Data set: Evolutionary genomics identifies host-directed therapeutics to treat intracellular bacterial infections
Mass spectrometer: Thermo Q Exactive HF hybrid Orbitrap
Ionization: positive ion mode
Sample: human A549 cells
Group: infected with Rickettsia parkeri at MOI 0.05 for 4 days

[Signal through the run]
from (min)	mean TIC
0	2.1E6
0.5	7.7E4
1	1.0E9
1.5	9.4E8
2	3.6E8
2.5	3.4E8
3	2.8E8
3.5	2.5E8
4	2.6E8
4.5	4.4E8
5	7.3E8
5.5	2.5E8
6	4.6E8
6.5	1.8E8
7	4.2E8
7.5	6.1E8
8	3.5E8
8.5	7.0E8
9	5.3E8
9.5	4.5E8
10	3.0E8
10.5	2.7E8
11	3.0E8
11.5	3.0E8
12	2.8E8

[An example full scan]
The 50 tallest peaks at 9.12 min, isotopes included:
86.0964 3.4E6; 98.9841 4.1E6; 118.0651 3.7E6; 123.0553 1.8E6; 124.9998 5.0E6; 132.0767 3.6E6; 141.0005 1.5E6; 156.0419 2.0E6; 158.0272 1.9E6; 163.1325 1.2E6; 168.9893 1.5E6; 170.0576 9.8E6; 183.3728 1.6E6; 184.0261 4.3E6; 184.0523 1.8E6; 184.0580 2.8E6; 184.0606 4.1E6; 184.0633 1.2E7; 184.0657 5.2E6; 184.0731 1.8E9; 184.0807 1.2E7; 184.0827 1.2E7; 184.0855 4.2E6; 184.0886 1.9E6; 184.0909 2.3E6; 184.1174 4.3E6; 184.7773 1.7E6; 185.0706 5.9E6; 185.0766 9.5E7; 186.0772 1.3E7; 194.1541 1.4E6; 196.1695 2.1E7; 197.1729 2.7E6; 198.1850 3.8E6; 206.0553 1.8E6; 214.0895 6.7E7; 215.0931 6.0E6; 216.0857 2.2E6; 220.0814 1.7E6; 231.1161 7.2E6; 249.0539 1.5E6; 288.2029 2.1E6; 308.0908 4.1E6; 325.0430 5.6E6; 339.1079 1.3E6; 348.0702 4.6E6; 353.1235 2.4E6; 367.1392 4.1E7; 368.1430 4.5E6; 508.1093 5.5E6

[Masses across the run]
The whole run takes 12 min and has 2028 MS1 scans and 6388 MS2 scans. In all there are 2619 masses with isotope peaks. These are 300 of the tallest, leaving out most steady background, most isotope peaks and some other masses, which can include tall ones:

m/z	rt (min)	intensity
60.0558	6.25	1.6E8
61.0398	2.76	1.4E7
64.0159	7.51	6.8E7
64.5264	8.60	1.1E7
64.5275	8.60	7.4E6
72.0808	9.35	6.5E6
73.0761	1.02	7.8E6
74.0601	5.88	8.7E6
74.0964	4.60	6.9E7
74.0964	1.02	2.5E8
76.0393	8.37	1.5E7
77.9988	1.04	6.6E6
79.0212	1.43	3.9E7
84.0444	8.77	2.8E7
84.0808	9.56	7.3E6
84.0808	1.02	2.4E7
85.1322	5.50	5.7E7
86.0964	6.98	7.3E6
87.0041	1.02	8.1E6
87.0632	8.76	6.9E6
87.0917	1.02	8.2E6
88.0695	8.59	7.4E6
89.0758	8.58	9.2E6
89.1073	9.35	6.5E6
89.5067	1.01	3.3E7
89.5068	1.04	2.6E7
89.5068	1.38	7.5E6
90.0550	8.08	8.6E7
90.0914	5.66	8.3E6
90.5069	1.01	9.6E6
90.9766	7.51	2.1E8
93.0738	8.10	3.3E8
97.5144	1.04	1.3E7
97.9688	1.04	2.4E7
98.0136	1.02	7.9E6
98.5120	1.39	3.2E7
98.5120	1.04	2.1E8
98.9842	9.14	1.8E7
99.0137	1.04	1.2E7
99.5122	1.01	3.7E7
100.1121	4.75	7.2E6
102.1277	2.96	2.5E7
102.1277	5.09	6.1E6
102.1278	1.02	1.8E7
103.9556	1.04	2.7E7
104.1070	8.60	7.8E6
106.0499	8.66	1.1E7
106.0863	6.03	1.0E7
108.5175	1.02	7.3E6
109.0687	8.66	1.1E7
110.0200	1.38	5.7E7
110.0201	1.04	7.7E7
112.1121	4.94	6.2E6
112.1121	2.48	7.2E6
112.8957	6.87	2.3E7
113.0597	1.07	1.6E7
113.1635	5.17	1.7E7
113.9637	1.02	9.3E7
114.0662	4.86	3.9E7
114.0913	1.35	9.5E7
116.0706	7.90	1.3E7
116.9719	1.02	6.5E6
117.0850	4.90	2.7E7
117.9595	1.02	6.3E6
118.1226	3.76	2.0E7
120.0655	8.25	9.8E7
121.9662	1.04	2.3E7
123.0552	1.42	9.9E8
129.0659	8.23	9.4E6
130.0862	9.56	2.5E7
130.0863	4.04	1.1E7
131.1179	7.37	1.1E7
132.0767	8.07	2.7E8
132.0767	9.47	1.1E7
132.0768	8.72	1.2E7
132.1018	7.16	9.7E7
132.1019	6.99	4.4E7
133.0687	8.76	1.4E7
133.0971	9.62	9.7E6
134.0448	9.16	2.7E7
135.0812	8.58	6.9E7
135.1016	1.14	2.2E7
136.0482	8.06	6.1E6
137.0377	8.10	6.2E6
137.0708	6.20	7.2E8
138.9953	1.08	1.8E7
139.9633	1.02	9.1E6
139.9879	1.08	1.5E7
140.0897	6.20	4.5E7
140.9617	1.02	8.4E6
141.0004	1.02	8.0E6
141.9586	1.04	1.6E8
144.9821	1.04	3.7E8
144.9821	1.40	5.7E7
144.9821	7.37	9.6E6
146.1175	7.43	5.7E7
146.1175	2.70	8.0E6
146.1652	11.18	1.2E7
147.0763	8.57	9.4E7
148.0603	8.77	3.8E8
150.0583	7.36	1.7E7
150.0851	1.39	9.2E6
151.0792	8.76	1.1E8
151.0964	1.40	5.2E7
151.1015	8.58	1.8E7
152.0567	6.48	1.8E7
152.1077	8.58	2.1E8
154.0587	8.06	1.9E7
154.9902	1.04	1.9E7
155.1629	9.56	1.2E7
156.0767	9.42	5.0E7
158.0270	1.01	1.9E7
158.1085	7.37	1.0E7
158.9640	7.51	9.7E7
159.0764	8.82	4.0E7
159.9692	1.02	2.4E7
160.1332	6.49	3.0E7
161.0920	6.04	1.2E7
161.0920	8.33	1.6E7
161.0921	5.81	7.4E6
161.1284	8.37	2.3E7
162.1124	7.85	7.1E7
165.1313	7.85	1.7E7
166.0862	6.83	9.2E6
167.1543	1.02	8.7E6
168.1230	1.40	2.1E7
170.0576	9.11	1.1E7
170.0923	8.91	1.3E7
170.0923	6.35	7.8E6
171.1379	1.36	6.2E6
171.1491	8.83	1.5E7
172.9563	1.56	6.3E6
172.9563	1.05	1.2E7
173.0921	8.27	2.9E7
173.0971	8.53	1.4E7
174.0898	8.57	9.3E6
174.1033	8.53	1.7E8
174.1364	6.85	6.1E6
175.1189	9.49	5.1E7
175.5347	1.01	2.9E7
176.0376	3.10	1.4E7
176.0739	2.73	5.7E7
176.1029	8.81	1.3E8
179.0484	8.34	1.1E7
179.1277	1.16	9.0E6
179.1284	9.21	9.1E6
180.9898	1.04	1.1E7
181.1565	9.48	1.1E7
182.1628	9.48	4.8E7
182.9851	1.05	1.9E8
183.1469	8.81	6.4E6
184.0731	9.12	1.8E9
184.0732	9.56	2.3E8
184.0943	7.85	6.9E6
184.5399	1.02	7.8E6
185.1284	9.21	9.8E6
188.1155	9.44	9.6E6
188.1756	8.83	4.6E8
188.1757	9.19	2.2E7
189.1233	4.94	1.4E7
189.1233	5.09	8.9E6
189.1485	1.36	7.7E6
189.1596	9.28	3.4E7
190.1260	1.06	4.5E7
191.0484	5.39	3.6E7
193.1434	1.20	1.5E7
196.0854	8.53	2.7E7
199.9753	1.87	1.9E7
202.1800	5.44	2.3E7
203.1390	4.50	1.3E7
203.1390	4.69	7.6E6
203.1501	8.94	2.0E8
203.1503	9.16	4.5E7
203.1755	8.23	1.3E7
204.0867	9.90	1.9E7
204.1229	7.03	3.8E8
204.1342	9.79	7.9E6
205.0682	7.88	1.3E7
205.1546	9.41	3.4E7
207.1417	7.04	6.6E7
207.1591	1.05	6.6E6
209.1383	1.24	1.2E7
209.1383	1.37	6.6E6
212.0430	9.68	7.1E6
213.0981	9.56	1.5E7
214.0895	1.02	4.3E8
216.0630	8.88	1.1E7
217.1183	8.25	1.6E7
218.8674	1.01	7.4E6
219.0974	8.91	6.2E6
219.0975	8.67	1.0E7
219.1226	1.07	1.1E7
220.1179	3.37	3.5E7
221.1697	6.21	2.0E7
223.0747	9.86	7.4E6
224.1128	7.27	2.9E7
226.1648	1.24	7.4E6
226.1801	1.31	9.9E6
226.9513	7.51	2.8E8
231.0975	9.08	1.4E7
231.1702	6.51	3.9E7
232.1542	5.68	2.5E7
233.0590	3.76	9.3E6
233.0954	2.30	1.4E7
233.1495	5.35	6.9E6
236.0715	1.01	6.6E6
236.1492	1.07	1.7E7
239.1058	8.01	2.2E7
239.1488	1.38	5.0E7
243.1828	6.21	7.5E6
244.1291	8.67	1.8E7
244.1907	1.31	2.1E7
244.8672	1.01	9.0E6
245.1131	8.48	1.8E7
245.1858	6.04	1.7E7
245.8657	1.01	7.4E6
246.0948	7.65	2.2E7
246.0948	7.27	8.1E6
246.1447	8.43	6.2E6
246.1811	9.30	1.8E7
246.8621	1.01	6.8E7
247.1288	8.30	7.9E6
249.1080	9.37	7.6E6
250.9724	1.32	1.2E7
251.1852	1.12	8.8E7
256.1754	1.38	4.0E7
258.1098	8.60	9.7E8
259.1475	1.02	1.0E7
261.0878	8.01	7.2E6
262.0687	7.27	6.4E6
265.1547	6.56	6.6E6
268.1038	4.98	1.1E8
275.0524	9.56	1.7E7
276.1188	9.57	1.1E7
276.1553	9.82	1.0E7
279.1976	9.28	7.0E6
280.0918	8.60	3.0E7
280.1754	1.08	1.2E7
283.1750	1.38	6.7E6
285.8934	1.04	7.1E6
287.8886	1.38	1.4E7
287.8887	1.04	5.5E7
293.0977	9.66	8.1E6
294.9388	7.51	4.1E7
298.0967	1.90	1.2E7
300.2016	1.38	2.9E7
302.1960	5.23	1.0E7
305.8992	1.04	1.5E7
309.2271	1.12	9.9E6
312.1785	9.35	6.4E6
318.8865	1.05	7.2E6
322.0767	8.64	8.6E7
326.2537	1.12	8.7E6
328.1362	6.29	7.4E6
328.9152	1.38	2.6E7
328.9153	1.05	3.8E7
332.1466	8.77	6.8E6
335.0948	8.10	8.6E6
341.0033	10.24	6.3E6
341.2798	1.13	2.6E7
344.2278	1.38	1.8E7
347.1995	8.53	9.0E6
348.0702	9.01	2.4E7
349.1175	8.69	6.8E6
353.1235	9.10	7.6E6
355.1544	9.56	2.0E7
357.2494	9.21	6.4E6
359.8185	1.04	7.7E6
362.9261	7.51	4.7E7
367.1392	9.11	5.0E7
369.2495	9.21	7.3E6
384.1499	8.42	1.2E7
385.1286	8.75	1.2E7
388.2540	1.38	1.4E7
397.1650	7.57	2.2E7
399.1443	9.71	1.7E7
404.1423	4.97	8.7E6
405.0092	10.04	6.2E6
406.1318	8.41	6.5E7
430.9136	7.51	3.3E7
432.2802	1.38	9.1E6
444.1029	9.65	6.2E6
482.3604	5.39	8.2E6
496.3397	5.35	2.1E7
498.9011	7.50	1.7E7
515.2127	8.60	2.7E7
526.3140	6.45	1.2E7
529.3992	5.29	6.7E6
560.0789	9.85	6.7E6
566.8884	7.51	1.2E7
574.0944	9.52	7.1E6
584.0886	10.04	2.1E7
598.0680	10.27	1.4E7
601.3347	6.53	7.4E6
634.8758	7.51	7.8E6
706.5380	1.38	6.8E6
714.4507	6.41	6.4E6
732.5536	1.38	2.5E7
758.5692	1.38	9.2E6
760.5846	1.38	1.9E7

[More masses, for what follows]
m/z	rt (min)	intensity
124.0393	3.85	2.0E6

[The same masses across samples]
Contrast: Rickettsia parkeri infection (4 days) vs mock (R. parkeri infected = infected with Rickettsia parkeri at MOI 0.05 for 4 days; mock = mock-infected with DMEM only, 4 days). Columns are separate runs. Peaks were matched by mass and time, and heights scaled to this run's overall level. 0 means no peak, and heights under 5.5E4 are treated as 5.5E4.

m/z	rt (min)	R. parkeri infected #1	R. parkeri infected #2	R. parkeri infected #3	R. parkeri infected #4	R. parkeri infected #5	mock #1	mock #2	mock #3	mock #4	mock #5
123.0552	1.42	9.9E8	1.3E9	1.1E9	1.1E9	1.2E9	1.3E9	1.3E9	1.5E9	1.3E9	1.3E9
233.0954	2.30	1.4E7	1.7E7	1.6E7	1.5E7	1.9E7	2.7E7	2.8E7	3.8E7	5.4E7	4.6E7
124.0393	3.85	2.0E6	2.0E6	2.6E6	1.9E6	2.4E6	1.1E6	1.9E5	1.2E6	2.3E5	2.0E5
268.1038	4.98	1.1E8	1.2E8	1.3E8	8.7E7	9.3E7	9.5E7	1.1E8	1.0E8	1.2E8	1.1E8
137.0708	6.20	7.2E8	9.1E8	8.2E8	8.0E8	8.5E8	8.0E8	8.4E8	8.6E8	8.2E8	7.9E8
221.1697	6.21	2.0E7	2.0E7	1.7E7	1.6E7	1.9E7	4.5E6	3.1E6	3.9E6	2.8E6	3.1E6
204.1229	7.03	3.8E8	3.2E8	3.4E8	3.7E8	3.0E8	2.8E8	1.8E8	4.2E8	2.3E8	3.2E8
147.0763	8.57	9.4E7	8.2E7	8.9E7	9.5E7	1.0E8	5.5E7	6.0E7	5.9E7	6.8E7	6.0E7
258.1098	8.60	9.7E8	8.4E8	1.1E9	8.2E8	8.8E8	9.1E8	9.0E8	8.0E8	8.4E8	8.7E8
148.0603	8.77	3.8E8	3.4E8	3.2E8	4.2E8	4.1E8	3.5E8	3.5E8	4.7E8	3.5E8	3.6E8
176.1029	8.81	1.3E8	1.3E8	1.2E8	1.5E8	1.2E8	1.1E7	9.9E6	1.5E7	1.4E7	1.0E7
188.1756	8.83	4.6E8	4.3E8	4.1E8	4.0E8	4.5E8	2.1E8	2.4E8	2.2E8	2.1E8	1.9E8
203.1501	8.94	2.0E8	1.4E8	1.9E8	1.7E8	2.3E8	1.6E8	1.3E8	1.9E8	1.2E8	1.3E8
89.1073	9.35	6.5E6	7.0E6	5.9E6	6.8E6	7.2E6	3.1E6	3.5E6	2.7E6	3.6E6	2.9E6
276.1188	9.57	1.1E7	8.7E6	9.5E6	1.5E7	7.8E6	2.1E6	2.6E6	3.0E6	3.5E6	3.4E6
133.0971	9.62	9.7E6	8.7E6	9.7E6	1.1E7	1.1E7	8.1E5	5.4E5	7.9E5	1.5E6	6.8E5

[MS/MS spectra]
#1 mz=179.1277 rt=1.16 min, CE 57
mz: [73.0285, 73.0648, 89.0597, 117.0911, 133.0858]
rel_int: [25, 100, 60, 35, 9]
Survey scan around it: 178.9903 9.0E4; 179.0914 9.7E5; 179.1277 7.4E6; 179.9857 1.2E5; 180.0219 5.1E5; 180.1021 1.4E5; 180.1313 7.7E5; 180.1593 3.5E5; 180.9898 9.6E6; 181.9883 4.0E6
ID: [M+H]+ of C8H18O4; best candidate, uncertain: 2-[2-(2-Ethoxyethoxy)ethoxy]ethanol, CCOCCOCCOCCO. Class: Organooxygen compounds.
Possible structures for C8H18O4 [M+H]+ (probability):
2-[2-(2-Ethoxyethoxy)ethoxy]ethanol, CCOCCOCCOCCO (60%)
not listed (40%)
Fragment ions:
133.0858 C6H13O3+ (loss of C2H6O)
117.0911 C6H13O2+ (loss of C2H6O2)
89.0597 C4H9O2+ (loss of C4H10O2)
73.0648 C4H9O+ (loss of C4H10O3)
73.0285 C3H5O2+

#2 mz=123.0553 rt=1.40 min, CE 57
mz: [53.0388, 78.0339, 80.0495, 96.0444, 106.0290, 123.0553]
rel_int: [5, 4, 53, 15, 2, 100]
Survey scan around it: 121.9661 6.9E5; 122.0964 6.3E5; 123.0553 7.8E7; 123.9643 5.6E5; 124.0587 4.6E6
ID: Level 2: Nicotinamide | C6H6N2O | [M+H]+ | NC(=O)c1cccnc1. (Organoheterocyclic compounds > Pyridines and derivatives).
Fragment ions:
123.0553 C6H7N2O+ (precursor)
106.0290 C6H4NO+ (loss of NH3)
96.0444 C5H6NO+ (loss of HCN)
80.0495 C5H6N+ (loss of HNCO)
78.0339 C5H4N+ (loss of CH3NO)
53.0388 C4H5+ (loss of C2H2N2O)

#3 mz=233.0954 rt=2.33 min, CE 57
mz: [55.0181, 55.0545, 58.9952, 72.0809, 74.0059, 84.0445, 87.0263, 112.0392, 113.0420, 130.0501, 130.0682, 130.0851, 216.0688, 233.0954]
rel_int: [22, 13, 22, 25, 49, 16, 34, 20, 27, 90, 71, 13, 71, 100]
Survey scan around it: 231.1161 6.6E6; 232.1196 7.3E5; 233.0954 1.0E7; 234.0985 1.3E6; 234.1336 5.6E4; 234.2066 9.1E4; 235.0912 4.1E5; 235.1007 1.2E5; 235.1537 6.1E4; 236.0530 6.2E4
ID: Likely formula C9H16N2O3S ([M+H]+, ion C9H17N2O3S+). Class: Carboxylic acids and derivatives.
Fragment ions:
233.0954 C9H17N2O3S+ (precursor)
216.0688 C9H14NO3S+ (loss of NH3)
130.0682 C6H12NS+ (loss of C3H5NO3)
130.0501 C5H8NO3+ (loss of C4H9NS)
113.0420 C6H9S+ (loss of C3H8N2O3)
112.0392 C5H6NO2+ (loss of C4H11NOS)
87.0263 C4H7S+ (loss of C5H10N2O3)
84.0445 C4H6NO+ (loss of C5H11NO2S)
74.0059 C2H4NS+ (loss of C7H13NO3)
72.0809 C4H10N+ (loss of C5H7NO3S)
58.9952 C2H3S+ (loss of C7H14N2O3)
55.0545 C4H7+ (loss of C5H10N2O3S)
55.0181 C3H3O+ (loss of C6H14N2O2S)

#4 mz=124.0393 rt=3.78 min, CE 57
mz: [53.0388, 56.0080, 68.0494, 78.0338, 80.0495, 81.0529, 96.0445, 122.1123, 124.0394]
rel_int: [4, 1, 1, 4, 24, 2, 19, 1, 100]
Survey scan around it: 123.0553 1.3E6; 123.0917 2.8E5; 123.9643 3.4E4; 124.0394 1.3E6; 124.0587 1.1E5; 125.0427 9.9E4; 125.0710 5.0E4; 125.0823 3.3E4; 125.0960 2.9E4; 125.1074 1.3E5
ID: Level 2: nicotinic acid | C6H5NO2 | [M+H]+ | O=C(O)c1cccnc1 Alternative with the same formula: Isonicotinic acid (O=C(O)c1ccncc1). Compound class: Pyridines and derivatives.
Fragment ions:
124.0394 C6H6NO2+ (precursor)
96.0445 C5H6NO+ (loss of CO)
80.0495 C5H6N+ (loss of CO2)
78.0338 C5H4N+ (loss of CH2O2)
68.0494 C4H6N+ (loss of C2O2)
53.0388 C4H5+ (loss of C2HNO2)

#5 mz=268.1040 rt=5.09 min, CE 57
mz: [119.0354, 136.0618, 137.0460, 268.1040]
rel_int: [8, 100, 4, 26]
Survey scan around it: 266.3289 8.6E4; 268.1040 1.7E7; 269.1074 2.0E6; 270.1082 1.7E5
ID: [M+H]+ of Adenosine (C10H13N5O4); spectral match. Nc1ncnc2c1ncn2C1OC(CO)C(O)C1O. Belongs to Nucleosides, nucleotides, and analogues / Purine nucleosides.
Fragment ions:
268.1040 C10H14N5O4+ (precursor)
137.0460 C5H5N4O+ (loss of C5H9NO3)
136.0618 C5H6N5+ protonated adenine
119.0354 C5H3N4+ (loss of C5H11NO4)

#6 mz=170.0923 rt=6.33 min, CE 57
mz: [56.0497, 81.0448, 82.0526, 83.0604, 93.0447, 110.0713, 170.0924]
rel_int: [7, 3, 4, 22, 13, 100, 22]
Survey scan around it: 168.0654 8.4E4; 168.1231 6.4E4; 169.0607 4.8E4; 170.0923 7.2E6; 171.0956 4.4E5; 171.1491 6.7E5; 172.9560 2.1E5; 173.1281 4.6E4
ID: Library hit: Histidine methyl ester; C7H11N3O2; [M+H]+; COC(=O)C(N)Cc1cnc[nH]1. Class: Organic acids and derivatives > Carboxylic acids and derivatives.
Fragment ions:
170.0924 C7H12N3O2+ (precursor)
110.0713 C5H8N3+ histidine immonium
93.0447 C5H5N2+ (loss of C2H7NO2)
83.0604 C4H7N2+ (piece *Cc1cnc[nH]1)
81.0448 C4H5N2+ (piece *Cc1cnc[nH]1)
56.0497 C3H6N+ (loss of C4H6N2O2)

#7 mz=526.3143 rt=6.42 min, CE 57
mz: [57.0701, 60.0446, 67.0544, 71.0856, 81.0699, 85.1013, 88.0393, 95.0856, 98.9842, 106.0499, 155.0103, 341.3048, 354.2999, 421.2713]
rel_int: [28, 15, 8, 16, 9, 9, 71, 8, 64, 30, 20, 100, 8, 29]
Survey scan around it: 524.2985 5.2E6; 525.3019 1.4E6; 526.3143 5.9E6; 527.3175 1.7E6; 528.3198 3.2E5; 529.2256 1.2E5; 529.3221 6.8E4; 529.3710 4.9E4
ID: Tentatively the lipid LPS 18:0 (C24H48NO9P, [M+H]+).
Fragment ions:
421.2713 C21H42O6P+ (loss of C3H7NO3)
354.2999 C21H40NO3+ (loss of C3H9O6P)
341.3048 C21H41O3+ (loss of C3H8NO6P)
155.0103 C3H8O5P+
106.0499 C3H8NO3+
98.9842 H4O4P+
95.0856 C7H11+
88.0393 C3H6NO2+
85.1013 C6H13+
81.0699 C6H9+
71.0856 C5H11+
67.0544 C5H7+
60.0446 C2H6NO+
57.0701 C4H9+

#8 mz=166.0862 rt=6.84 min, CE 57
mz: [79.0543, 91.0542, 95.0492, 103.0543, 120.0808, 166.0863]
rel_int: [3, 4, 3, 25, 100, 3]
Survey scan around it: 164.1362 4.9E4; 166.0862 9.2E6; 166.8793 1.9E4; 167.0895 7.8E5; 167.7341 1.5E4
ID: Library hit: Phenylalanine; C9H11NO2; [M+H]+; NC(Cc1ccccc1)C(=O)O. Class: Organic acids and derivatives > Carboxylic acids and derivatives.
Fragment ions:
166.0863 C9H12NO2+ (precursor)
120.0808 C8H10N+ (loss of CH2O2)
103.0543 C8H7+ (loss of CH5NO2)
95.0492 C6H7O+ (loss of C3H5NO)
91.0542 C7H7+ (loss of C2H5NO2)
79.0543 C6H7+ (loss of C3H5NO2)

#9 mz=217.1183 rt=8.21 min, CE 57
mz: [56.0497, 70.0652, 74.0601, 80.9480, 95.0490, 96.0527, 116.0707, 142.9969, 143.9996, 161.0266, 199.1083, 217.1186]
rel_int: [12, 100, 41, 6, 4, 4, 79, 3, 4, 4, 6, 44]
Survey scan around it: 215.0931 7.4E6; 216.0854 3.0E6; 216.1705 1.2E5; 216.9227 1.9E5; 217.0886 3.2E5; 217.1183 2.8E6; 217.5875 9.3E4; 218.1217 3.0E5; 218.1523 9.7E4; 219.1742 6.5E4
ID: Formula C9H16N2O4, ion [M+H]+. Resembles H-thr-pro-oh (CC(O)C(N)C(=O)N1CCCC1C(=O)O) but not peak for peak; possibly an isomer. Compound class: Carboxylic acids and derivatives.
Fragment ions:
217.1186 C9H17N2O4+ (precursor)
199.1083 C9H15N2O3+ (loss of H2O)
116.0707 C5H10NO2+ (loss of C4H7NO2)
74.0601 C3H8NO+ (loss of C6H9NO3)
70.0652 C4H8N+ (loss of C5H9NO4)
56.0497 C3H6N+ (loss of C6H11NO4)

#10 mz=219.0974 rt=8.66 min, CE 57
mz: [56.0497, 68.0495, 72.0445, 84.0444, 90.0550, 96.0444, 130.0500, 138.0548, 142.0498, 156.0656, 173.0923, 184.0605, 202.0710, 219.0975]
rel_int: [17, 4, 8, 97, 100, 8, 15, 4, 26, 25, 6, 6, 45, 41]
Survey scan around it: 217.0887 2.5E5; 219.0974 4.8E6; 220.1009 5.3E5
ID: Likely gamma-glutamyl-beta-alanine, NC(CCC(=O)NCCC(=O)O)C(=O)O (C8H14N2O5, [M+H]+). Class: Carboxylic acids and derivatives.
Possible structures for C8H14N2O5 [M+H]+ (probability):
gamma-glutamyl-beta-alanine, NC(CCC(=O)NCCC(=O)O)C(=O)O (77%)
CC(NC(=O)CCC(N)C(=O)O)C(=O)O (4%)
not listed (19%)
Fragment ions:
219.0975 C8H15N2O5+ (precursor)
202.0710 C8H12NO5+ (loss of NH3)
184.0605 C8H10NO4+ (loss of H2O + NH3)
173.0923 C7H13N2O3+ (loss of CH2O2)
156.0656 C7H10NO3+ (loss of CH5NO2)
142.0498 C6H8NO3+ (loss of C2H7NO2)
138.0548 C7H8NO2+
130.0500 C5H8NO3+ (loss of C3H7NO2)
96.0444 C5H6NO+ (loss of C3H9NO4)
90.0550 C3H8NO2+ (loss of C5H7NO3)
84.0444 C4H6NO+ (loss of C4H9NO4)
72.0445 C3H6NO+ (loss of C5H9NO4)
68.0495 C4H6N+ (loss of C4H9NO5)
56.0497 C3H6N+ (loss of C5H9NO5)

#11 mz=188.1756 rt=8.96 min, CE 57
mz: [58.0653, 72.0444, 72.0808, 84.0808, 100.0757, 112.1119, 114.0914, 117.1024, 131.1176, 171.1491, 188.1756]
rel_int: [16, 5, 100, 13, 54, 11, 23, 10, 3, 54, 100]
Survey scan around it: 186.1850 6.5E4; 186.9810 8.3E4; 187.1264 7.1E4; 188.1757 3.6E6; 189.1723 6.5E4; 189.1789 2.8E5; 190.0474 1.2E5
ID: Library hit: N1-Acetylspermidine; C9H21N3O; [M+H]+; C(N)CCCNCCCNC(C)=O. (Organic acids and derivatives / Carboximidic acids and derivatives).
Fragment ions:
188.1756 C9H22N3O+ (precursor)
171.1491 C9H19N2O+ (loss of NH3)
131.1176 C6H15N2O+ (piece *CNCCCNC(C)=O)
117.1024 C5H13N2O+ (piece *NCCCNC(C)=O)
114.0914 C6H12NO+ (loss of C3H10N2)
112.1119 C7H14N+ (loss of C2H8N2O)
100.0757 C5H10NO+ (piece *CCCNC(C)=O)
84.0808 C5H10N+ (loss of C4H12N2O)
72.0808 C4H10N+ (piece *CCCCN)
72.0444 C3H6NO+ (loss of C6H16N2)
58.0653 C3H8N+ (loss of C6H14N2O)

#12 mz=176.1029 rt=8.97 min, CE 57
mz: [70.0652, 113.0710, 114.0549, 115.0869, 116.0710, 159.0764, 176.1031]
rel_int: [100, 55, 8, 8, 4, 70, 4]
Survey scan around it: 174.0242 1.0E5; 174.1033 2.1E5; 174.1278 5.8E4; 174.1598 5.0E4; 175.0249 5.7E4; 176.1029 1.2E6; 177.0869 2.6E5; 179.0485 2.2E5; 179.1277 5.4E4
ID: [M+H]+ of Citrulline (C6H13N3O3); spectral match. NC(=O)NCCCC(N)C(=O)O. Class: Organic acids and derivatives / Carboxylic acids and derivatives.
Fragment ions:
176.1031 C6H14N3O3+ (precursor)
159.0764 C6H11N2O3+ (loss of NH3)
116.0710 C5H10NO2+ (piece *CCCC(N)C(=O)O)
115.0869 C5H11N2O+ (loss of CH3NO2)
114.0549 C5H8NO2+ (loss of CH6N2O)
113.0710 C5H9N2O+ (loss of CH5NO2)
70.0652 C4H8N+ (loss of C2H6N2O3)

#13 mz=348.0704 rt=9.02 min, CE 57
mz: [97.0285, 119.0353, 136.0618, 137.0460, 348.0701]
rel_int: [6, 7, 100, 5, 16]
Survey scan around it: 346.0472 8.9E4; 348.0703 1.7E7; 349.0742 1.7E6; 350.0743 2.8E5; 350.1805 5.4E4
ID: Likely adenosine 5'-monophosphate, Nc1ncnc2c1ncn2C1OC(COP(=O)(O)O)C(O)C1O (C10H14N5O7P, [M+H]+). Class: Purine nucleotides.
Possible structures for C10H14N5O7P [M+H]+ (probability):
adenosine 5'-monophosphate, Nc1ncnc2c1ncn2C1OC(COP(=O)(O)O)C(O)C1O (77%)
2'-Adenylic acid, Nc1ncnc2c1ncn2C1OC(CO)C(O)C1OP(=O)(O)O (4%)
3'-AMP, Nc1ncnc2c1ncn2C1OC(CO)C(OP(=O)(O)O)C1O (3%)
not listed (16%)
Fragment ions:
348.0701 C10H15N5O7P+ (precursor)
137.0460 C5H5N4O+
136.0618 C5H6N5+ protonated adenine
119.0353 C5H3N4+
97.0285 C5H5O2+

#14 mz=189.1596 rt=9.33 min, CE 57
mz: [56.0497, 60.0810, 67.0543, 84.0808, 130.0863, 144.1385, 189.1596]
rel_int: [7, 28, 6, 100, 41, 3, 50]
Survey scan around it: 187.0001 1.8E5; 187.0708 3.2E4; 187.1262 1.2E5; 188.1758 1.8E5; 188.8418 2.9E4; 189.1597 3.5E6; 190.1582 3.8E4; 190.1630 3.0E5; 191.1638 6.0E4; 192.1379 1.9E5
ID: Neutral formula C9H20N2O2 ([M+H]+); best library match Nepsilon,nepsilon,nepsilon-trimethyllysine, SMILES C[N+](C)(C)CCCCC(N)C(=O)[O-]. Class: Carboxylic acids and derivatives.
Fragment ions:
189.1596 C9H21N2O2+ (precursor)
144.1385 C8H18NO+ (loss of CH3NO)
130.0863 C6H12NO2+ (loss of C3H9N)
84.0808 C5H10N+ (loss of C4H11NO2)
67.0543 C5H7+
60.0810 C3H10N+ protonated trimethylamine
56.0497 C3H6N+ (loss of C6H15NO2)

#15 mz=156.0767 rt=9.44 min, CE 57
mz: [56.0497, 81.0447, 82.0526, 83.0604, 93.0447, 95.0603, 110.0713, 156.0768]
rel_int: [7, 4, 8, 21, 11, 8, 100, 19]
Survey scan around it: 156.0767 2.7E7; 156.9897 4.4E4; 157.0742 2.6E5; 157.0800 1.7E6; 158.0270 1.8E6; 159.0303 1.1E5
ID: Putatively histidine (C6H9N3O2, [M+H]+): NC(Cc1c[nH]cn1)C(=O)O. Belongs to Carboxylic acids and derivatives.
Fragment ions:
156.0768 C6H10N3O2+ (precursor)
110.0713 C5H8N3+ histidine immonium
95.0603 C5H7N2+ (loss of CH3NO2)
93.0447 C5H5N2+ (loss of CH5NO2)
83.0604 C4H7N2+ (piece *Cc1c[nH]cn1)
81.0447 C4H5N2+ (piece *Cc1c[nH]cn1)
56.0497 C3H6N+ (loss of C3H4N2O2)

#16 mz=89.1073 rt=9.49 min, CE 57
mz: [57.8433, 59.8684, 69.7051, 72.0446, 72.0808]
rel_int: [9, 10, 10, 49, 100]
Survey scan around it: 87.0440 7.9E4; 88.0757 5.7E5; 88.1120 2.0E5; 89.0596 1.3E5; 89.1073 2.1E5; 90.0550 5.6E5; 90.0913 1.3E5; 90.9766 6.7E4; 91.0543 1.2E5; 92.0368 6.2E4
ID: C4H12N2, seen as [M+H]+; assigned to Putrescine, NCCCCN. Class: Organonitrogen compounds.
Possible structures for C4H12N2 [M+H]+ (probability):
Putrescine, NCCCCN (90%)
not listed (10%)
Fragment ions:
72.0808 C4H10N+ (loss of NH3)

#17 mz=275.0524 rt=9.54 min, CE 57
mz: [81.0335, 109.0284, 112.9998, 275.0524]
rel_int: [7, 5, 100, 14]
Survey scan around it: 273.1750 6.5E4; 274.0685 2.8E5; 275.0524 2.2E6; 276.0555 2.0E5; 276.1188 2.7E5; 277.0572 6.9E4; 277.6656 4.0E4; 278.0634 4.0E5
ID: [M+H]+ of C7H15O9P; best candidate, uncertain: COP(=O)(O)OC1C(O)C(O)C(O)C(O)C1O.
Possible structures for C7H15O9P [M+H]+ (probability):
COP(=O)(O)OC1C(O)C(O)C(O)C(O)C1O (66%)
not listed (34%)
Fragment ions:
275.0524 C7H16O9P+ (precursor)
112.9998 CH6O4P+ (loss of C6H10O5)
109.0284 C6H5O2+
81.0335 C5H5O+

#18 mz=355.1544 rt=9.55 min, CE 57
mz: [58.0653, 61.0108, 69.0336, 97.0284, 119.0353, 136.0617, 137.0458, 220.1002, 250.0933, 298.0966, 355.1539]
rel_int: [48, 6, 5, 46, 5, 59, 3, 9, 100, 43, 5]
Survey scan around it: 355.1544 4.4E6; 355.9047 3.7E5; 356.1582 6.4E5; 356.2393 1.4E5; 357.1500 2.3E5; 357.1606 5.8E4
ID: Likely S-Adenosylmethioninamine, C[S+](CCCN)CC1OC(n2cnc3c(N)ncnc32)C(O)C1O (C14H23N6O3S, [M]+). Class: 5'-deoxyribonucleosides.
Possible structures for C14H23N6O3S [M]+ (probability):
S-Adenosylmethioninamine, C[S+](CCCN)CC1OC(n2cnc3c(N)ncnc32)C(O)C1O (82%)
not listed (18%)
Fragment ions:
355.1539 C14H23N6O3S+ (precursor)
298.0966 C11H16N5O3S+ (loss of C3H7N)
250.0933 C10H12N5O3+ (piece *CC1OC(n2cnc3c(N)ncnc32)C(O)C1O)
220.1002 C9H18NO3S+ (loss of C5H5N5)
136.0617 C5H6N5+ protonated adenine
119.0353 C5H3N4+
97.0284 C5H5O2+
69.0336 C4H5O+
61.0108 C2H5S+
58.0653 C3H8N+

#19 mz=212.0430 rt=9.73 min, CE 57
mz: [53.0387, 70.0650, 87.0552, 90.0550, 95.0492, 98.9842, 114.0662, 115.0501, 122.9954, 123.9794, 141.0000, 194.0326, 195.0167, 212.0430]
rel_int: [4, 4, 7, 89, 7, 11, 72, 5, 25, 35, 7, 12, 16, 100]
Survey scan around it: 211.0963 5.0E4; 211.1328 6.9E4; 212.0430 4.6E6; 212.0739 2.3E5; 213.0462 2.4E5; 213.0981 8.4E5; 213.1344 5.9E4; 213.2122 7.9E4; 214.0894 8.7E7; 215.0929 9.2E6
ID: [M+H]+ of Phosphocreatine (C4H10N3O5P); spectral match. CN(CC(=O)O)C(=N)NP(=O)(O)O. Compound class: Organic acids and derivatives / Carboxylic acids and derivatives.
Fragment ions:
212.0430 C4H11N3O5P+ (precursor)
195.0167 C4H8N2O5P+ (loss of NH3)
194.0326 C4H9N3O4P+ (loss of H2O)
123.9794 CH3NO4P+ (loss of C3H8N2O)
115.0501 C4H7N2O2+ (piece *C(=N)N(C)CC(=O)O)
114.0662 C4H8N3O+ (loss of H3PO4)
90.0550 C3H8NO2+ (loss of CH3N2O3P)
87.0552 C3H7N2O+ (loss of CH4NO4P)

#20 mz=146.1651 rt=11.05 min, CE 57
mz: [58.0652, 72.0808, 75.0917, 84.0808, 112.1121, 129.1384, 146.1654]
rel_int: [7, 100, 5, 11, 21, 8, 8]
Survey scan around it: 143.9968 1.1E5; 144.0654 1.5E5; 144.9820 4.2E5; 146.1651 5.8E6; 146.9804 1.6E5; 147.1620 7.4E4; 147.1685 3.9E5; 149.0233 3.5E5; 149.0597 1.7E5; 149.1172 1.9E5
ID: [M+H]+ of spermidine (C7H19N3); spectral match. NCCCCNCCCN. Class: Organonitrogen compounds.
Fragment ions:
146.1654 C7H20N3+ (precursor)
129.1384 C7H17N2+ (loss of NH3)
75.0917 C3H11N2+ (loss of C4H9N)
72.0808 C4H10N+ (piece *CCCCN)
58.0652 C3H8N+ (loss of C4H12N2)

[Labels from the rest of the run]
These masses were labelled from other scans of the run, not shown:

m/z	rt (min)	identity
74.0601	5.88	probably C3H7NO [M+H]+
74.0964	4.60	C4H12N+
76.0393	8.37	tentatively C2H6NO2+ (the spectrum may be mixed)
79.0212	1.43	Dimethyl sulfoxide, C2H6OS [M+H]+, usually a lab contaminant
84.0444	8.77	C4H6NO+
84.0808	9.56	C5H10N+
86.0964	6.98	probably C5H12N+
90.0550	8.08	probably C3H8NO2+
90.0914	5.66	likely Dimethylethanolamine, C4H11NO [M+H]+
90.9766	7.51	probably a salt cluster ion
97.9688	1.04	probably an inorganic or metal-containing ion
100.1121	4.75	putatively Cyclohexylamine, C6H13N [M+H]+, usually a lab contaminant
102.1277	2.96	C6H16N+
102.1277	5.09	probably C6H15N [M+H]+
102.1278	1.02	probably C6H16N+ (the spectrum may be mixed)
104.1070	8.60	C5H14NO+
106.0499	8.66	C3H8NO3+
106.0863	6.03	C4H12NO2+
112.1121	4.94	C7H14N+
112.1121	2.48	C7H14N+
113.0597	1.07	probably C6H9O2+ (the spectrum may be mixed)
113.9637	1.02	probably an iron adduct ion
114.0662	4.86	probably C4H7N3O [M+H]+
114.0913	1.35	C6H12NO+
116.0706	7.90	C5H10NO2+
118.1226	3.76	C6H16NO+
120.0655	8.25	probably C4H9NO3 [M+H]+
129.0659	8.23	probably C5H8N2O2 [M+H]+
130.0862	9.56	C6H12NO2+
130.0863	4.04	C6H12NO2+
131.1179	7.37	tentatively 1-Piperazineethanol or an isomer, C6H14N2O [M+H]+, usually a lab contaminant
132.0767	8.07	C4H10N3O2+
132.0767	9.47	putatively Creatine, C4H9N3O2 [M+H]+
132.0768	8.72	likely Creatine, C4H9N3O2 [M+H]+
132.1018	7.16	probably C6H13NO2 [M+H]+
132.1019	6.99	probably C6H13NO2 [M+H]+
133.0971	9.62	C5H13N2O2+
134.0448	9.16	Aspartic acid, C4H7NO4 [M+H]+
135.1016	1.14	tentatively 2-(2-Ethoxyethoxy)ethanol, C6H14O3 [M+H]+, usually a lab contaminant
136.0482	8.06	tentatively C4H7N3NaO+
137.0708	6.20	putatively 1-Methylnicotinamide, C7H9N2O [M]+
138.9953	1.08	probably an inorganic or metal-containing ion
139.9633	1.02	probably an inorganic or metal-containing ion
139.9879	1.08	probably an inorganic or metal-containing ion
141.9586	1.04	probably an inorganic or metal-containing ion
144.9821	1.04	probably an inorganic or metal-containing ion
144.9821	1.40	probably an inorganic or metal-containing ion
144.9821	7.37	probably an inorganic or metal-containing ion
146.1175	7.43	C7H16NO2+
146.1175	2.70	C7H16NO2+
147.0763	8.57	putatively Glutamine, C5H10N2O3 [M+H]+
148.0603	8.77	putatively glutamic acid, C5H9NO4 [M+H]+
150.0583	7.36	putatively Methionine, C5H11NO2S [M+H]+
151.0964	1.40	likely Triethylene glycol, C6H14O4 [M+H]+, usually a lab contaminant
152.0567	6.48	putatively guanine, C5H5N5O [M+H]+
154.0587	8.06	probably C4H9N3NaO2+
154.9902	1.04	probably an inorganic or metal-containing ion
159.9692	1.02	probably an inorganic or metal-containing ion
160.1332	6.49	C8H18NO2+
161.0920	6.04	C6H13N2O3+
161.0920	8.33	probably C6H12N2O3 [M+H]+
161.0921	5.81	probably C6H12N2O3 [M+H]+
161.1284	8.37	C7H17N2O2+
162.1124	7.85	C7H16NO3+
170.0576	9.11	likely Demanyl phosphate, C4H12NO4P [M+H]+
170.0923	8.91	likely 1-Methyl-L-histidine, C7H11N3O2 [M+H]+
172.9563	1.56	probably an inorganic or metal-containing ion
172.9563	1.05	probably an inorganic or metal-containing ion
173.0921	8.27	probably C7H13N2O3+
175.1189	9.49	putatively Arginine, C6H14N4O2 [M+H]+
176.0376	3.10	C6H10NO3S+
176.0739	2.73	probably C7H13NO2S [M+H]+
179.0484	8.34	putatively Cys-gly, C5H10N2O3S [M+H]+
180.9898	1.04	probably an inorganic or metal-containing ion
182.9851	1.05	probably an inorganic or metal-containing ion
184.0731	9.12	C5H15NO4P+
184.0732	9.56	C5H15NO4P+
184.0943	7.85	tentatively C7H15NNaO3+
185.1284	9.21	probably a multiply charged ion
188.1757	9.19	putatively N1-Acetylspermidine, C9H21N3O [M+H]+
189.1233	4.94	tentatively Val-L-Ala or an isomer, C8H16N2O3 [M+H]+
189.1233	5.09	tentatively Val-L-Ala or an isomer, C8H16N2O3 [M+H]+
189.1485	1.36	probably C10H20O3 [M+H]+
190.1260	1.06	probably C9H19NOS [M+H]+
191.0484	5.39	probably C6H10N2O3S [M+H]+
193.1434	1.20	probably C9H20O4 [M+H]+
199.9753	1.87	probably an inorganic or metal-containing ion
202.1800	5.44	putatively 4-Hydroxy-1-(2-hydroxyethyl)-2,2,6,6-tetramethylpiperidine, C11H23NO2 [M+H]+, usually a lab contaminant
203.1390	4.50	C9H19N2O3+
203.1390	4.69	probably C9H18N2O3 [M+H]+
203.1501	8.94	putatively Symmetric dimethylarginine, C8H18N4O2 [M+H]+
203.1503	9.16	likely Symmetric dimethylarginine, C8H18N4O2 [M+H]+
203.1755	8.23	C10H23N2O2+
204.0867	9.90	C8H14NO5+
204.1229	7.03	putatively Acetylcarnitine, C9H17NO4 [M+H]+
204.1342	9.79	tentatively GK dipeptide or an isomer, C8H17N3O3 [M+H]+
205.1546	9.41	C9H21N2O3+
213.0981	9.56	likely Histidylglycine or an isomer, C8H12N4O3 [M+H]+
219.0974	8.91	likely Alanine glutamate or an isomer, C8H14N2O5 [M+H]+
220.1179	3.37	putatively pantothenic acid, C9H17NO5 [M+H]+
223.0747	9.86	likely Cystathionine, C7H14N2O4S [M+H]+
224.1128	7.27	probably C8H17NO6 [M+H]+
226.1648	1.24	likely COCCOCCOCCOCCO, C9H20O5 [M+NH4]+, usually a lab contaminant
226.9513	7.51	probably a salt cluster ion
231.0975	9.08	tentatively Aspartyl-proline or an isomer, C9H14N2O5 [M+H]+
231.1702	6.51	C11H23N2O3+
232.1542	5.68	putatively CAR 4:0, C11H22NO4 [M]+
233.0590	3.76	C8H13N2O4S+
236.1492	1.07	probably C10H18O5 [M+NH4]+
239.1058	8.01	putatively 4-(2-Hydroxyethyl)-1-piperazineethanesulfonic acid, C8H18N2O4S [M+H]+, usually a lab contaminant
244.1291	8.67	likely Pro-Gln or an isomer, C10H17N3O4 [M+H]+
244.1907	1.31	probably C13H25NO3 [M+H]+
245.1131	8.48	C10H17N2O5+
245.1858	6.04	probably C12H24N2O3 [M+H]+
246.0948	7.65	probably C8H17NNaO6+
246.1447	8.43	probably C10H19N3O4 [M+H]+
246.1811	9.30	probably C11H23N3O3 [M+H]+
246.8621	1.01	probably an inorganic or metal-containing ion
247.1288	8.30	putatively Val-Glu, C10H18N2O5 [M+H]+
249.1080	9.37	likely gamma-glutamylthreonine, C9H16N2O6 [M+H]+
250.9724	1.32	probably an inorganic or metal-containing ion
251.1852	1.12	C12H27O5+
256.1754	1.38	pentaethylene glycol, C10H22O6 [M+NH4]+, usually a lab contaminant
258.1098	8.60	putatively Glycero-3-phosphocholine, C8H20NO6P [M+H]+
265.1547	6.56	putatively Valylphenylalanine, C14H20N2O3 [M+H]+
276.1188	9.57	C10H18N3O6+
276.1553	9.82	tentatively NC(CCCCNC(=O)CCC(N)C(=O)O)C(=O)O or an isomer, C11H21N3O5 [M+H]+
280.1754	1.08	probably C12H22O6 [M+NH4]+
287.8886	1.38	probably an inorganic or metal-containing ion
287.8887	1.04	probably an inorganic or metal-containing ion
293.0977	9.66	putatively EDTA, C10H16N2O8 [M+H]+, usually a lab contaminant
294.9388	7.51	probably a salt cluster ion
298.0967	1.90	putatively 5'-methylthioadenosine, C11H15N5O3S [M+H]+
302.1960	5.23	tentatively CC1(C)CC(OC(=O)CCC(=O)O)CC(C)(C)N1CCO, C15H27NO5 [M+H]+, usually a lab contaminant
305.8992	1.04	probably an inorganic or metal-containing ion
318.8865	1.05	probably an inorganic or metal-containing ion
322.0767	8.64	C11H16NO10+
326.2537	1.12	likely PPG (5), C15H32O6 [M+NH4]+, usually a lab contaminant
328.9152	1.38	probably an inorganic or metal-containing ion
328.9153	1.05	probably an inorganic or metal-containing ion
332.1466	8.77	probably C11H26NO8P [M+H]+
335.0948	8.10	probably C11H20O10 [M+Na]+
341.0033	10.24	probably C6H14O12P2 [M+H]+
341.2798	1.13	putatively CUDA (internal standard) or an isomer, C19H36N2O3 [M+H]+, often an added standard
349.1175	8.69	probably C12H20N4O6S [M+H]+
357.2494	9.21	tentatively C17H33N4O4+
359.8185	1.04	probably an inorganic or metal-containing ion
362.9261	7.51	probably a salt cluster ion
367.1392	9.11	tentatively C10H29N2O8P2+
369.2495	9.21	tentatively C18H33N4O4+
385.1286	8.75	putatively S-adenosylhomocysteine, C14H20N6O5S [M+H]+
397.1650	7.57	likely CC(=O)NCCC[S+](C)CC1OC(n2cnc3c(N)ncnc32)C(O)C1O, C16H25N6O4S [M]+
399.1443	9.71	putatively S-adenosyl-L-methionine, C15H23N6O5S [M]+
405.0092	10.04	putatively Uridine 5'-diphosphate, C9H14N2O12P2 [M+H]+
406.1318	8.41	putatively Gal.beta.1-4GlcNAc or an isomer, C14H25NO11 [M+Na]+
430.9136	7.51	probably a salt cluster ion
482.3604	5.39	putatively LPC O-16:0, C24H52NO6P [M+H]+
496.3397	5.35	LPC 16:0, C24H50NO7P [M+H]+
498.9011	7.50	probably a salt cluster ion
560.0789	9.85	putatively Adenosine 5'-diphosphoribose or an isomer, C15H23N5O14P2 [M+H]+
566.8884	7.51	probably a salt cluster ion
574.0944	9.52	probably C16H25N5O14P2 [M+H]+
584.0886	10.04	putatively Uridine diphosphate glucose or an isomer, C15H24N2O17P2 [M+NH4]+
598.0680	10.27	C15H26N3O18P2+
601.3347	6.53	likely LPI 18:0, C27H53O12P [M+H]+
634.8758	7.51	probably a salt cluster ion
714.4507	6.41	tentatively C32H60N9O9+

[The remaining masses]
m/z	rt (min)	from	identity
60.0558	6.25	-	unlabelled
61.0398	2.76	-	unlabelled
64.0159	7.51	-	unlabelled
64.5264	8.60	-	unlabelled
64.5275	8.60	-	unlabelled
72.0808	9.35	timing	probably [M+H-NH3]+ of the molecule that gives 89.1073 (Putrescine)
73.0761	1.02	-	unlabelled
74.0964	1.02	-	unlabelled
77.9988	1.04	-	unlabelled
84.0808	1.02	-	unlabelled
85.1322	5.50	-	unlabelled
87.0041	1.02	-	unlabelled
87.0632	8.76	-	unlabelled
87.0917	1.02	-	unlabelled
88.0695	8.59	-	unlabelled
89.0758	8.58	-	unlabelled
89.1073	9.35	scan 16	Putrescine, C4H12N2 [M+H]+
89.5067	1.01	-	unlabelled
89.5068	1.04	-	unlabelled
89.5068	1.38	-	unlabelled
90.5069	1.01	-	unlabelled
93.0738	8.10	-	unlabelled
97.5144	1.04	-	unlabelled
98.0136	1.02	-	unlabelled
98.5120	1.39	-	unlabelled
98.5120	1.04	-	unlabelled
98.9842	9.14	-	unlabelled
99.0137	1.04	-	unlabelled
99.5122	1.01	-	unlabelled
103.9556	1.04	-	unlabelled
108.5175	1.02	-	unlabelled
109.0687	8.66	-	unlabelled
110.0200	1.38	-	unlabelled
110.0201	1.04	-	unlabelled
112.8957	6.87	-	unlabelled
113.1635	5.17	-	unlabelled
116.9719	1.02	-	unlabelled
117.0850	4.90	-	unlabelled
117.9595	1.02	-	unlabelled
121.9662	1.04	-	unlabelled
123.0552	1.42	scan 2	putatively Nicotinamide, C6H6N2O [M+H]+
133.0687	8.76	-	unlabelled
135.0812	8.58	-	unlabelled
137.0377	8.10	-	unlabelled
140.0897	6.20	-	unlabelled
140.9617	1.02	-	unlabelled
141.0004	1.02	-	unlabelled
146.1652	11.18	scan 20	putatively spermidine, C7H19N3 [M+H]+
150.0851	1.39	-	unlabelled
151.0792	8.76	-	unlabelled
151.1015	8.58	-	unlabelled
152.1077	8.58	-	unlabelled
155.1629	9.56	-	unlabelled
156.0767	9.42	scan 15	putatively histidine, C6H9N3O2 [M+H]+
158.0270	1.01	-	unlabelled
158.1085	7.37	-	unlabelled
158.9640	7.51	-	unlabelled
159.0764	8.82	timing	probably [M+H-NH3]+ of the molecule that gives 176.1029 (putatively Citrulline)
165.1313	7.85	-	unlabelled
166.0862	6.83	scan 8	putatively Phenylalanine, C9H11NO2 [M+H]+
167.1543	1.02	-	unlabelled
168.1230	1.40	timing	probably [M+NH4]+ of the molecule that gives 151.0964 (likely Triethylene glycol), usually a lab contaminant
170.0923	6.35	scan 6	putatively Histidine methyl ester, C7H11N3O2 [M+H]+
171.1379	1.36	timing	probably [M+H-H2O]+ of the molecule that gives 189.1485 (C10H20O3)
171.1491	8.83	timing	probably [M+H-NH3]+ of the molecule that gives 188.1756 (putatively N1-Acetylspermidine)
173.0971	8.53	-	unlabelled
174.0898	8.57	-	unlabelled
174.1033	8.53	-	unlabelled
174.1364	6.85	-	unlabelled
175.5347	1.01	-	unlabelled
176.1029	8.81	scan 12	putatively Citrulline, C6H13N3O3 [M+H]+
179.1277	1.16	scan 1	tentatively 2-[2-(2-Ethoxyethoxy)ethoxy]ethanol, C8H18O4 [M+H]+, usually a lab contaminant
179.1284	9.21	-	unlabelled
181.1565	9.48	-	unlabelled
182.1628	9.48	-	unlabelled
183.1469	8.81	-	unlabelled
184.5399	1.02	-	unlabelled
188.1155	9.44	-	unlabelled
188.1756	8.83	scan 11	putatively N1-Acetylspermidine, C9H21N3O [M+H]+
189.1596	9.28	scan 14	putatively Nepsilon,nepsilon,nepsilon-trimethyllysine, C9H20N2O2 [M+H]+
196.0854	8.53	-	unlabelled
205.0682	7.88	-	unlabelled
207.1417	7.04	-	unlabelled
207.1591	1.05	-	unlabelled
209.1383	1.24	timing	probably [M+H]+ of the molecule that gives 226.1648 (likely COCCOCCOCCOCCO), usually a lab contaminant
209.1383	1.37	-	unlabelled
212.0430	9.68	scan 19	putatively Phosphocreatine, C4H10N3O5P [M+H]+
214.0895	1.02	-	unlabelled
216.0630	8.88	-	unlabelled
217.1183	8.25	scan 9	tentatively H-thr-pro-oh or an isomer, C9H16N2O4 [M+H]+
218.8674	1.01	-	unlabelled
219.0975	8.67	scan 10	likely gamma-glutamyl-beta-alanine, C8H14N2O5 [M+H]+
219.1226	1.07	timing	probably [M+H]+ of the molecule that gives 236.1492 (C10H18O5)
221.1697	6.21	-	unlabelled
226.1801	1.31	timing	probably [M+H-H2O]+ of the molecule that gives 244.1907 (C13H25NO3)
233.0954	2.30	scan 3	probably C9H16N2O3S [M+H]+
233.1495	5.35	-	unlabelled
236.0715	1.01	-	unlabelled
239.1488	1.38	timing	probably [M+H]+ of the molecule that gives 256.1754 (pentaethylene glycol), usually a lab contaminant
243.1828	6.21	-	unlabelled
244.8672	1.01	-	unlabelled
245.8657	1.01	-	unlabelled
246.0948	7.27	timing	probably [M+Na]+ of the molecule that gives 224.1128 (C8H17NO6)
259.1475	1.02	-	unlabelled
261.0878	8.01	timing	probably [M+Na]+ of the molecule that gives 239.1058 (C8H18N2O4S), usually a lab contaminant
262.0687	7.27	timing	probably [M+K]+ of the molecule that gives 224.1128 (C8H17NO6)
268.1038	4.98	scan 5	putatively Adenosine, C10H13N5O4 [M+H]+
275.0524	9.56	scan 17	tentatively COP(=O)(O)OC1C(O)C(O)C(O)C(O)C1O, C7H15O9P [M+H]+
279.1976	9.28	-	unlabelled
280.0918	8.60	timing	probably [M+Na]+ of the molecule that gives 258.1098 (putatively Glycero-3-phosphocholine)
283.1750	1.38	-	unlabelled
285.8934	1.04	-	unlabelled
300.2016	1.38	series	likely an ethoxylated polymer, one of a series 44.026 Da apart in neutral mass
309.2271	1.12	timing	probably [M+H]+ of the molecule that gives 326.2537 (likely PPG (5)), usually a lab contaminant
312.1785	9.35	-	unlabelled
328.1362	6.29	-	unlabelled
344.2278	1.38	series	likely an ethoxylated polymer, one of a series 44.026 Da apart in neutral mass
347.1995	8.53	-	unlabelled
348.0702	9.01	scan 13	likely adenosine 5'-monophosphate, C10H14N5O7P [M+H]+
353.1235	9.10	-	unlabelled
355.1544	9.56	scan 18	likely S-Adenosylmethioninamine, C14H23N6O3S [M]+
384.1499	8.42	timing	probably [M+H]+ of the molecule that gives 406.1318 (putatively Gal.beta.1-4GlcNAc or an isomer)
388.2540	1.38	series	likely an ethoxylated polymer, one of a series 44.026 Da apart in neutral mass
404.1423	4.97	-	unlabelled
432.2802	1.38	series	likely an ethoxylated polymer, one of a series 44.026 Da apart in neutral mass
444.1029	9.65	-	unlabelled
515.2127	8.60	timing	probably [2M+H]+ of the molecule that gives 258.1098 (putatively Glycero-3-phosphocholine)
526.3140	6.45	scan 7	tentatively LPS 18:0, C24H48NO9P [M+H]+
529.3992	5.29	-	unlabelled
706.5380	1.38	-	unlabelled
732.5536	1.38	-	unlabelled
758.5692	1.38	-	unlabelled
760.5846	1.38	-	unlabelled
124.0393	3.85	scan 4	putatively nicotinic acid or an isomer, C6H5NO2 [M+H]+

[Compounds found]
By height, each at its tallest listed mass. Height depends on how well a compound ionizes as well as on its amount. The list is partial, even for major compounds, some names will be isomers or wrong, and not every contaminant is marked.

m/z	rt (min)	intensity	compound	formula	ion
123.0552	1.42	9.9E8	putatively Nicotinamide	C6H6N2O	[M+H]+
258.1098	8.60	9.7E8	putatively Glycero-3-phosphocholine	C8H20NO6P	[M+H]+
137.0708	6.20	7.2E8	putatively 1-Methylnicotinamide	C7H9N2O	[M]+
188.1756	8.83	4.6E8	putatively N1-Acetylspermidine	C9H21N3O	[M+H]+
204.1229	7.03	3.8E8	putatively Acetylcarnitine	C9H17NO4	[M+H]+
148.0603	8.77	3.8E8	putatively glutamic acid	C5H9NO4	[M+H]+
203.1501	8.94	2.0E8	putatively Symmetric dimethylarginine	C8H18N4O2	[M+H]+
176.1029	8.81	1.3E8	putatively Citrulline	C6H13N3O3	[M+H]+
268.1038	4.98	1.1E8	putatively Adenosine	C10H13N5O4	[M+H]+
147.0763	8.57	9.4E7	putatively Glutamine	C5H10N2O3	[M+H]+
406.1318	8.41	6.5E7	putatively Gal.beta.1-4GlcNAc or an isomer	C14H25NO11	[M+Na]+
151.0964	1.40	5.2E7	likely Triethylene glycol, usually a lab contaminant	C6H14O4	[M+H]+
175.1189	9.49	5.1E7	putatively Arginine	C6H14N4O2	[M+H]+
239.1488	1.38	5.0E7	pentaethylene glycol, usually a lab contaminant	C10H22O6	probably [M+H]+
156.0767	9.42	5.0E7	putatively histidine	C6H9N3O2	[M+H]+
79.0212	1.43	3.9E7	Dimethyl sulfoxide, usually a lab contaminant	C2H6OS	[M+H]+
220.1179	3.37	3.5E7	putatively pantothenic acid	C9H17NO5	[M+H]+
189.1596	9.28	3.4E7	putatively Nepsilon,nepsilon,nepsilon-trimethyllysine	C9H20N2O2	[M+H]+
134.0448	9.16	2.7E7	Aspartic acid	C4H7NO4	[M+H]+
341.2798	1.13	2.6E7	putatively CUDA (internal standard) or an isomer, often an added standard	C19H36N2O3	[M+H]+
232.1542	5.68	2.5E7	putatively CAR 4:0	C11H22NO4	[M]+
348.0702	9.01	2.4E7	likely adenosine 5'-monophosphate	C10H14N5O7P	[M+H]+
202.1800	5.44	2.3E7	putatively 4-Hydroxy-1-(2-hydroxyethyl)-2,2,6,6-tetramethylpiperidine, usually a lab contaminant	C11H23NO2	[M+H]+
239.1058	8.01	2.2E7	putatively 4-(2-Hydroxyethyl)-1-piperazineethanesulfonic acid, usually a lab contaminant	C8H18N2O4S	[M+H]+
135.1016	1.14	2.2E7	tentatively 2-(2-Ethoxyethoxy)ethanol, usually a lab contaminant	C6H14O3	[M+H]+
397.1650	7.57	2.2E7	likely CC(=O)NCCC[S+](C)CC1OC(n2cnc3c(N)ncnc32)C(O)C1O	C16H25N6O4S	[M]+
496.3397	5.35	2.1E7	LPC 16:0	C24H50NO7P	[M+H]+
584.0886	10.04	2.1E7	putatively Uridine diphosphate glucose or an isomer	C15H24N2O17P2	[M+NH4]+
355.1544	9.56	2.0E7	likely S-Adenosylmethioninamine	C14H23N6O3S	[M]+
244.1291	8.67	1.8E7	likely Pro-Gln or an isomer	C10H17N3O4	[M+H]+
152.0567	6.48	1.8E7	putatively guanine	C5H5N5O	[M+H]+
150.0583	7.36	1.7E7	putatively Methionine	C5H11NO2S	[M+H]+
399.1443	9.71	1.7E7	putatively S-adenosyl-L-methionine	C15H23N6O5S	[M]+
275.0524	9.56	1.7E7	tentatively COP(=O)(O)OC1C(O)C(O)C(O)C(O)C1O	C7H15O9P	[M+H]+
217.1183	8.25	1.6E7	tentatively H-thr-pro-oh or an isomer	C9H16N2O4	[M+H]+
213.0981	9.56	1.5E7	likely Histidylglycine or an isomer	C8H12N4O3	[M+H]+
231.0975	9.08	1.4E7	tentatively Aspartyl-proline or an isomer	C9H14N2O5	[M+H]+
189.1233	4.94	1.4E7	tentatively Val-L-Ala or an isomer	C8H16N2O3	[M+H]+
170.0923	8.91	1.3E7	likely 1-Methyl-L-histidine	C7H11N3O2	[M+H]+
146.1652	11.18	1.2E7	putatively spermidine	C7H19N3	[M+H]+
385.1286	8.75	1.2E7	putatively S-adenosylhomocysteine	C14H20N6O5S	[M+H]+
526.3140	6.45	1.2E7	tentatively LPS 18:0	C24H48NO9P	[M+H]+
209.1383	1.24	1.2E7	likely COCCOCCOCCOCCO, usually a lab contaminant	C9H20O5	probably [M+H]+
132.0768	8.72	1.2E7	likely Creatine	C4H9N3O2	[M+H]+
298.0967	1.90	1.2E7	putatively 5'-methylthioadenosine	C11H15N5O3S	[M+H]+
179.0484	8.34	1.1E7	putatively Cys-gly	C5H10N2O3S	[M+H]+
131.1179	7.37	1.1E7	tentatively 1-Piperazineethanol or an isomer, usually a lab contaminant	C6H14N2O	[M+H]+
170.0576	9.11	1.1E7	likely Demanyl phosphate	C4H12NO4P	[M+H]+
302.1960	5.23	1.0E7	tentatively CC1(C)CC(OC(=O)CCC(=O)O)CC(C)(C)N1CCO, usually a lab contaminant	C15H27NO5	[M+H]+
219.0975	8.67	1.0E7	likely gamma-glutamyl-beta-alanine	C8H14N2O5	[M+H]+
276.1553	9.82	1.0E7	tentatively NC(CCCCNC(=O)CCC(N)C(=O)O)C(=O)O or an isomer	C11H21N3O5	[M+H]+
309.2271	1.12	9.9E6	likely PPG (5), usually a lab contaminant	C15H32O6	probably [M+H]+
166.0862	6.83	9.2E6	putatively Phenylalanine	C9H11NO2	[M+H]+
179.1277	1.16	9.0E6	tentatively 2-[2-(2-Ethoxyethoxy)ethoxy]ethanol, usually a lab contaminant	C8H18O4	[M+H]+
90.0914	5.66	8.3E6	likely Dimethylethanolamine	C4H11NO	[M+H]+
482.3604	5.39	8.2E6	putatively LPC O-16:0	C24H52NO6P	[M+H]+
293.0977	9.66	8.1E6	putatively EDTA, usually a lab contaminant	C10H16N2O8	[M+H]+
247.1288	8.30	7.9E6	putatively Val-Glu	C10H18N2O5	[M+H]+
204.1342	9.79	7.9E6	tentatively GK dipeptide or an isomer	C8H17N3O3	[M+H]+
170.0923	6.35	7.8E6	putatively Histidine methyl ester	C7H11N3O2	[M+H]+
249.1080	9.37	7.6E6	likely gamma-glutamylthreonine	C9H16N2O6	[M+H]+
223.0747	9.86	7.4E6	likely Cystathionine	C7H14N2O4S	[M+H]+
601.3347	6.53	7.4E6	likely LPI 18:0	C27H53O12P	[M+H]+
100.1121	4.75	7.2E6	putatively Cyclohexylamine, usually a lab contaminant	C6H13N	[M+H]+
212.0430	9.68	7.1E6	putatively Phosphocreatine	C4H10N3O5P	[M+H]+
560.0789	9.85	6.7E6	putatively Adenosine 5'-diphosphoribose or an isomer	C15H23N5O14P2	[M+H]+
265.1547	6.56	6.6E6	putatively Valylphenylalanine	C14H20N2O3	[M+H]+
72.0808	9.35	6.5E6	Putrescine	C4H12N2	probably [M+H-NH3]+
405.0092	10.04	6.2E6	putatively Uridine 5'-diphosphate	C9H14N2O12P2	[M+H]+
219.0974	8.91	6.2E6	likely Alanine glutamate or an isomer	C8H14N2O5	[M+H]+

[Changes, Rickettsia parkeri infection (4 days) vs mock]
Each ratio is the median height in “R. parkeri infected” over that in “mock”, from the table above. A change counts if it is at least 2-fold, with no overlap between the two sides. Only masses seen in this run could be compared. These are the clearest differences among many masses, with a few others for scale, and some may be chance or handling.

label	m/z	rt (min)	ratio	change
C5H13N2O2+	133.0971	9.62	12	higher in R. parkeri infected
putatively Citrulline, C6H13N3O3 [M+H]+	176.1029	8.81	12	higher in R. parkeri infected
putatively nicotinic acid or an isomer, C6H5NO2 [M+H]+	124.0393	3.85	8.7	higher in R. parkeri infected
unlabelled	221.1697	6.21	6.1	higher in R. parkeri infected
C10H18N3O6+	276.1188	9.57	3.2	higher in R. parkeri infected
Putrescine, C4H12N2 [M+H]+	89.1073	9.35	2.2	higher in R. parkeri infected
putatively N1-Acetylspermidine, C9H21N3O [M+H]+	188.1756	8.83	2.05	higher in R. parkeri infected
putatively Glutamine, C5H10N2O3 [M+H]+	147.0763	8.57	1.6	no clear change
putatively Symmetric dimethylarginine, C8H18N4O2 [M+H]+	203.1501	8.94	1.46	no clear change
putatively Acetylcarnitine, C9H17NO4 [M+H]+	204.1229	7.03	1.2	no clear change
putatively glutamic acid, C5H9NO4 [M+H]+	148.0603	8.77	1.1	no clear change
putatively Glycero-3-phosphocholine, C8H20NO6P [M+H]+	258.1098	8.60	1	no clear change
putatively 1-Methylnicotinamide, C7H9N2O [M]+	137.0708	6.20	1	no clear change
putatively Adenosine, C10H13N5O4 [M+H]+	268.1038	4.98	1	no clear change
putatively Nicotinamide, C6H6N2O [M+H]+	123.0552	1.42	0.85	no clear change
probably C9H16N2O3S [M+H]+	233.0954	2.30	0.42	lower in R. parkeri infected

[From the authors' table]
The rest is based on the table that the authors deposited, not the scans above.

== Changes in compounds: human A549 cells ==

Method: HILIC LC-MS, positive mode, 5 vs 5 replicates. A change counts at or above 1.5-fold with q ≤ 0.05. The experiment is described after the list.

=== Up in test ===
Ornithine: 14-fold, 5/5 agree, q=3e-06; Citrulline: 13-fold, 5/5 agree, q=6e-09; Nicotinic acid: 6.5-fold, 5/5 agree, q=0.01; Glu-Gln: 3.5-fold, 5/5 agree, q=0.0001; Putrescine: 2.4-fold, 5/5 agree, q=3e-06; N8-Acetylspermidine: 2.3-fold, 5/5 agree, q=8e-07; N-Acetylputrescine: 2-fold, 5/5 agree, q=3e-05; Deoxyguanosine: 1.7-fold, 5/5 agree, q=0.004.
Glutamine: 1.7-fold, 5/5 agree, q=0.0001; Cystathionine: 1.6-fold, 5/5 agree, q=0.002; trans-4-Hydroxyproline: 1.6-fold, 5/5 agree, q=0.01; Indole-3-acetamide: 1.5-fold, 5/5 agree, q=0.05; Methionine sulfoxide: 1.5-fold, 5/5 agree, q=0.002.

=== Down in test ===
Arg-Arg: 2.7-fold, 5/5 agree, q=0.0001; Thr-Thr: 2.5-fold, 5/5 agree, q=1e-05; Arg-His: 2.4-fold, 5/5 agree, q=0.0001; Thr-Gly: 2-fold, 5/5 agree, q=0.0001; Pro-Asn: 1.9-fold, 5/5 agree, q=0.0002; Arg-Lys: 1.7-fold, 5/5 agree, q=0.006; Arginyl-tyrosine: 1.7-fold, 5/5 agree, q=0.005; Arginine: 1.7-fold, 5/5 agree, q=0.0001.

The two groups: Rickettsia parkeri infection (4 days) vs mock-infected. Human A549 lung epithelial cells were infected with the cytosolic bacterium Rickettsia parkeri for four days at 33 °C and compared with mock-infected cells cultured in parallel. Rickettsiae have shed many biosynthetic pathways and scavenge amino acids, nucleotides and cofactors from the host cytosol. Polar metabolites were extracted in methanol and measured by hydrophilic interaction chromatography with positive-mode mass spectrometry.

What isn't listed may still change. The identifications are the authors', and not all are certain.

The strongest increases are ornithine and citrulline, with putrescine, N-acetylputrescine and N8-acetylspermidine also higher while arginine and several arginine-containing dipeptides fall, pointing to increased arginine breakdown towards ornithine and polyamines. Nicotinic acid also rises several-fold. Infected extracts include bacterial as well as host metabolites.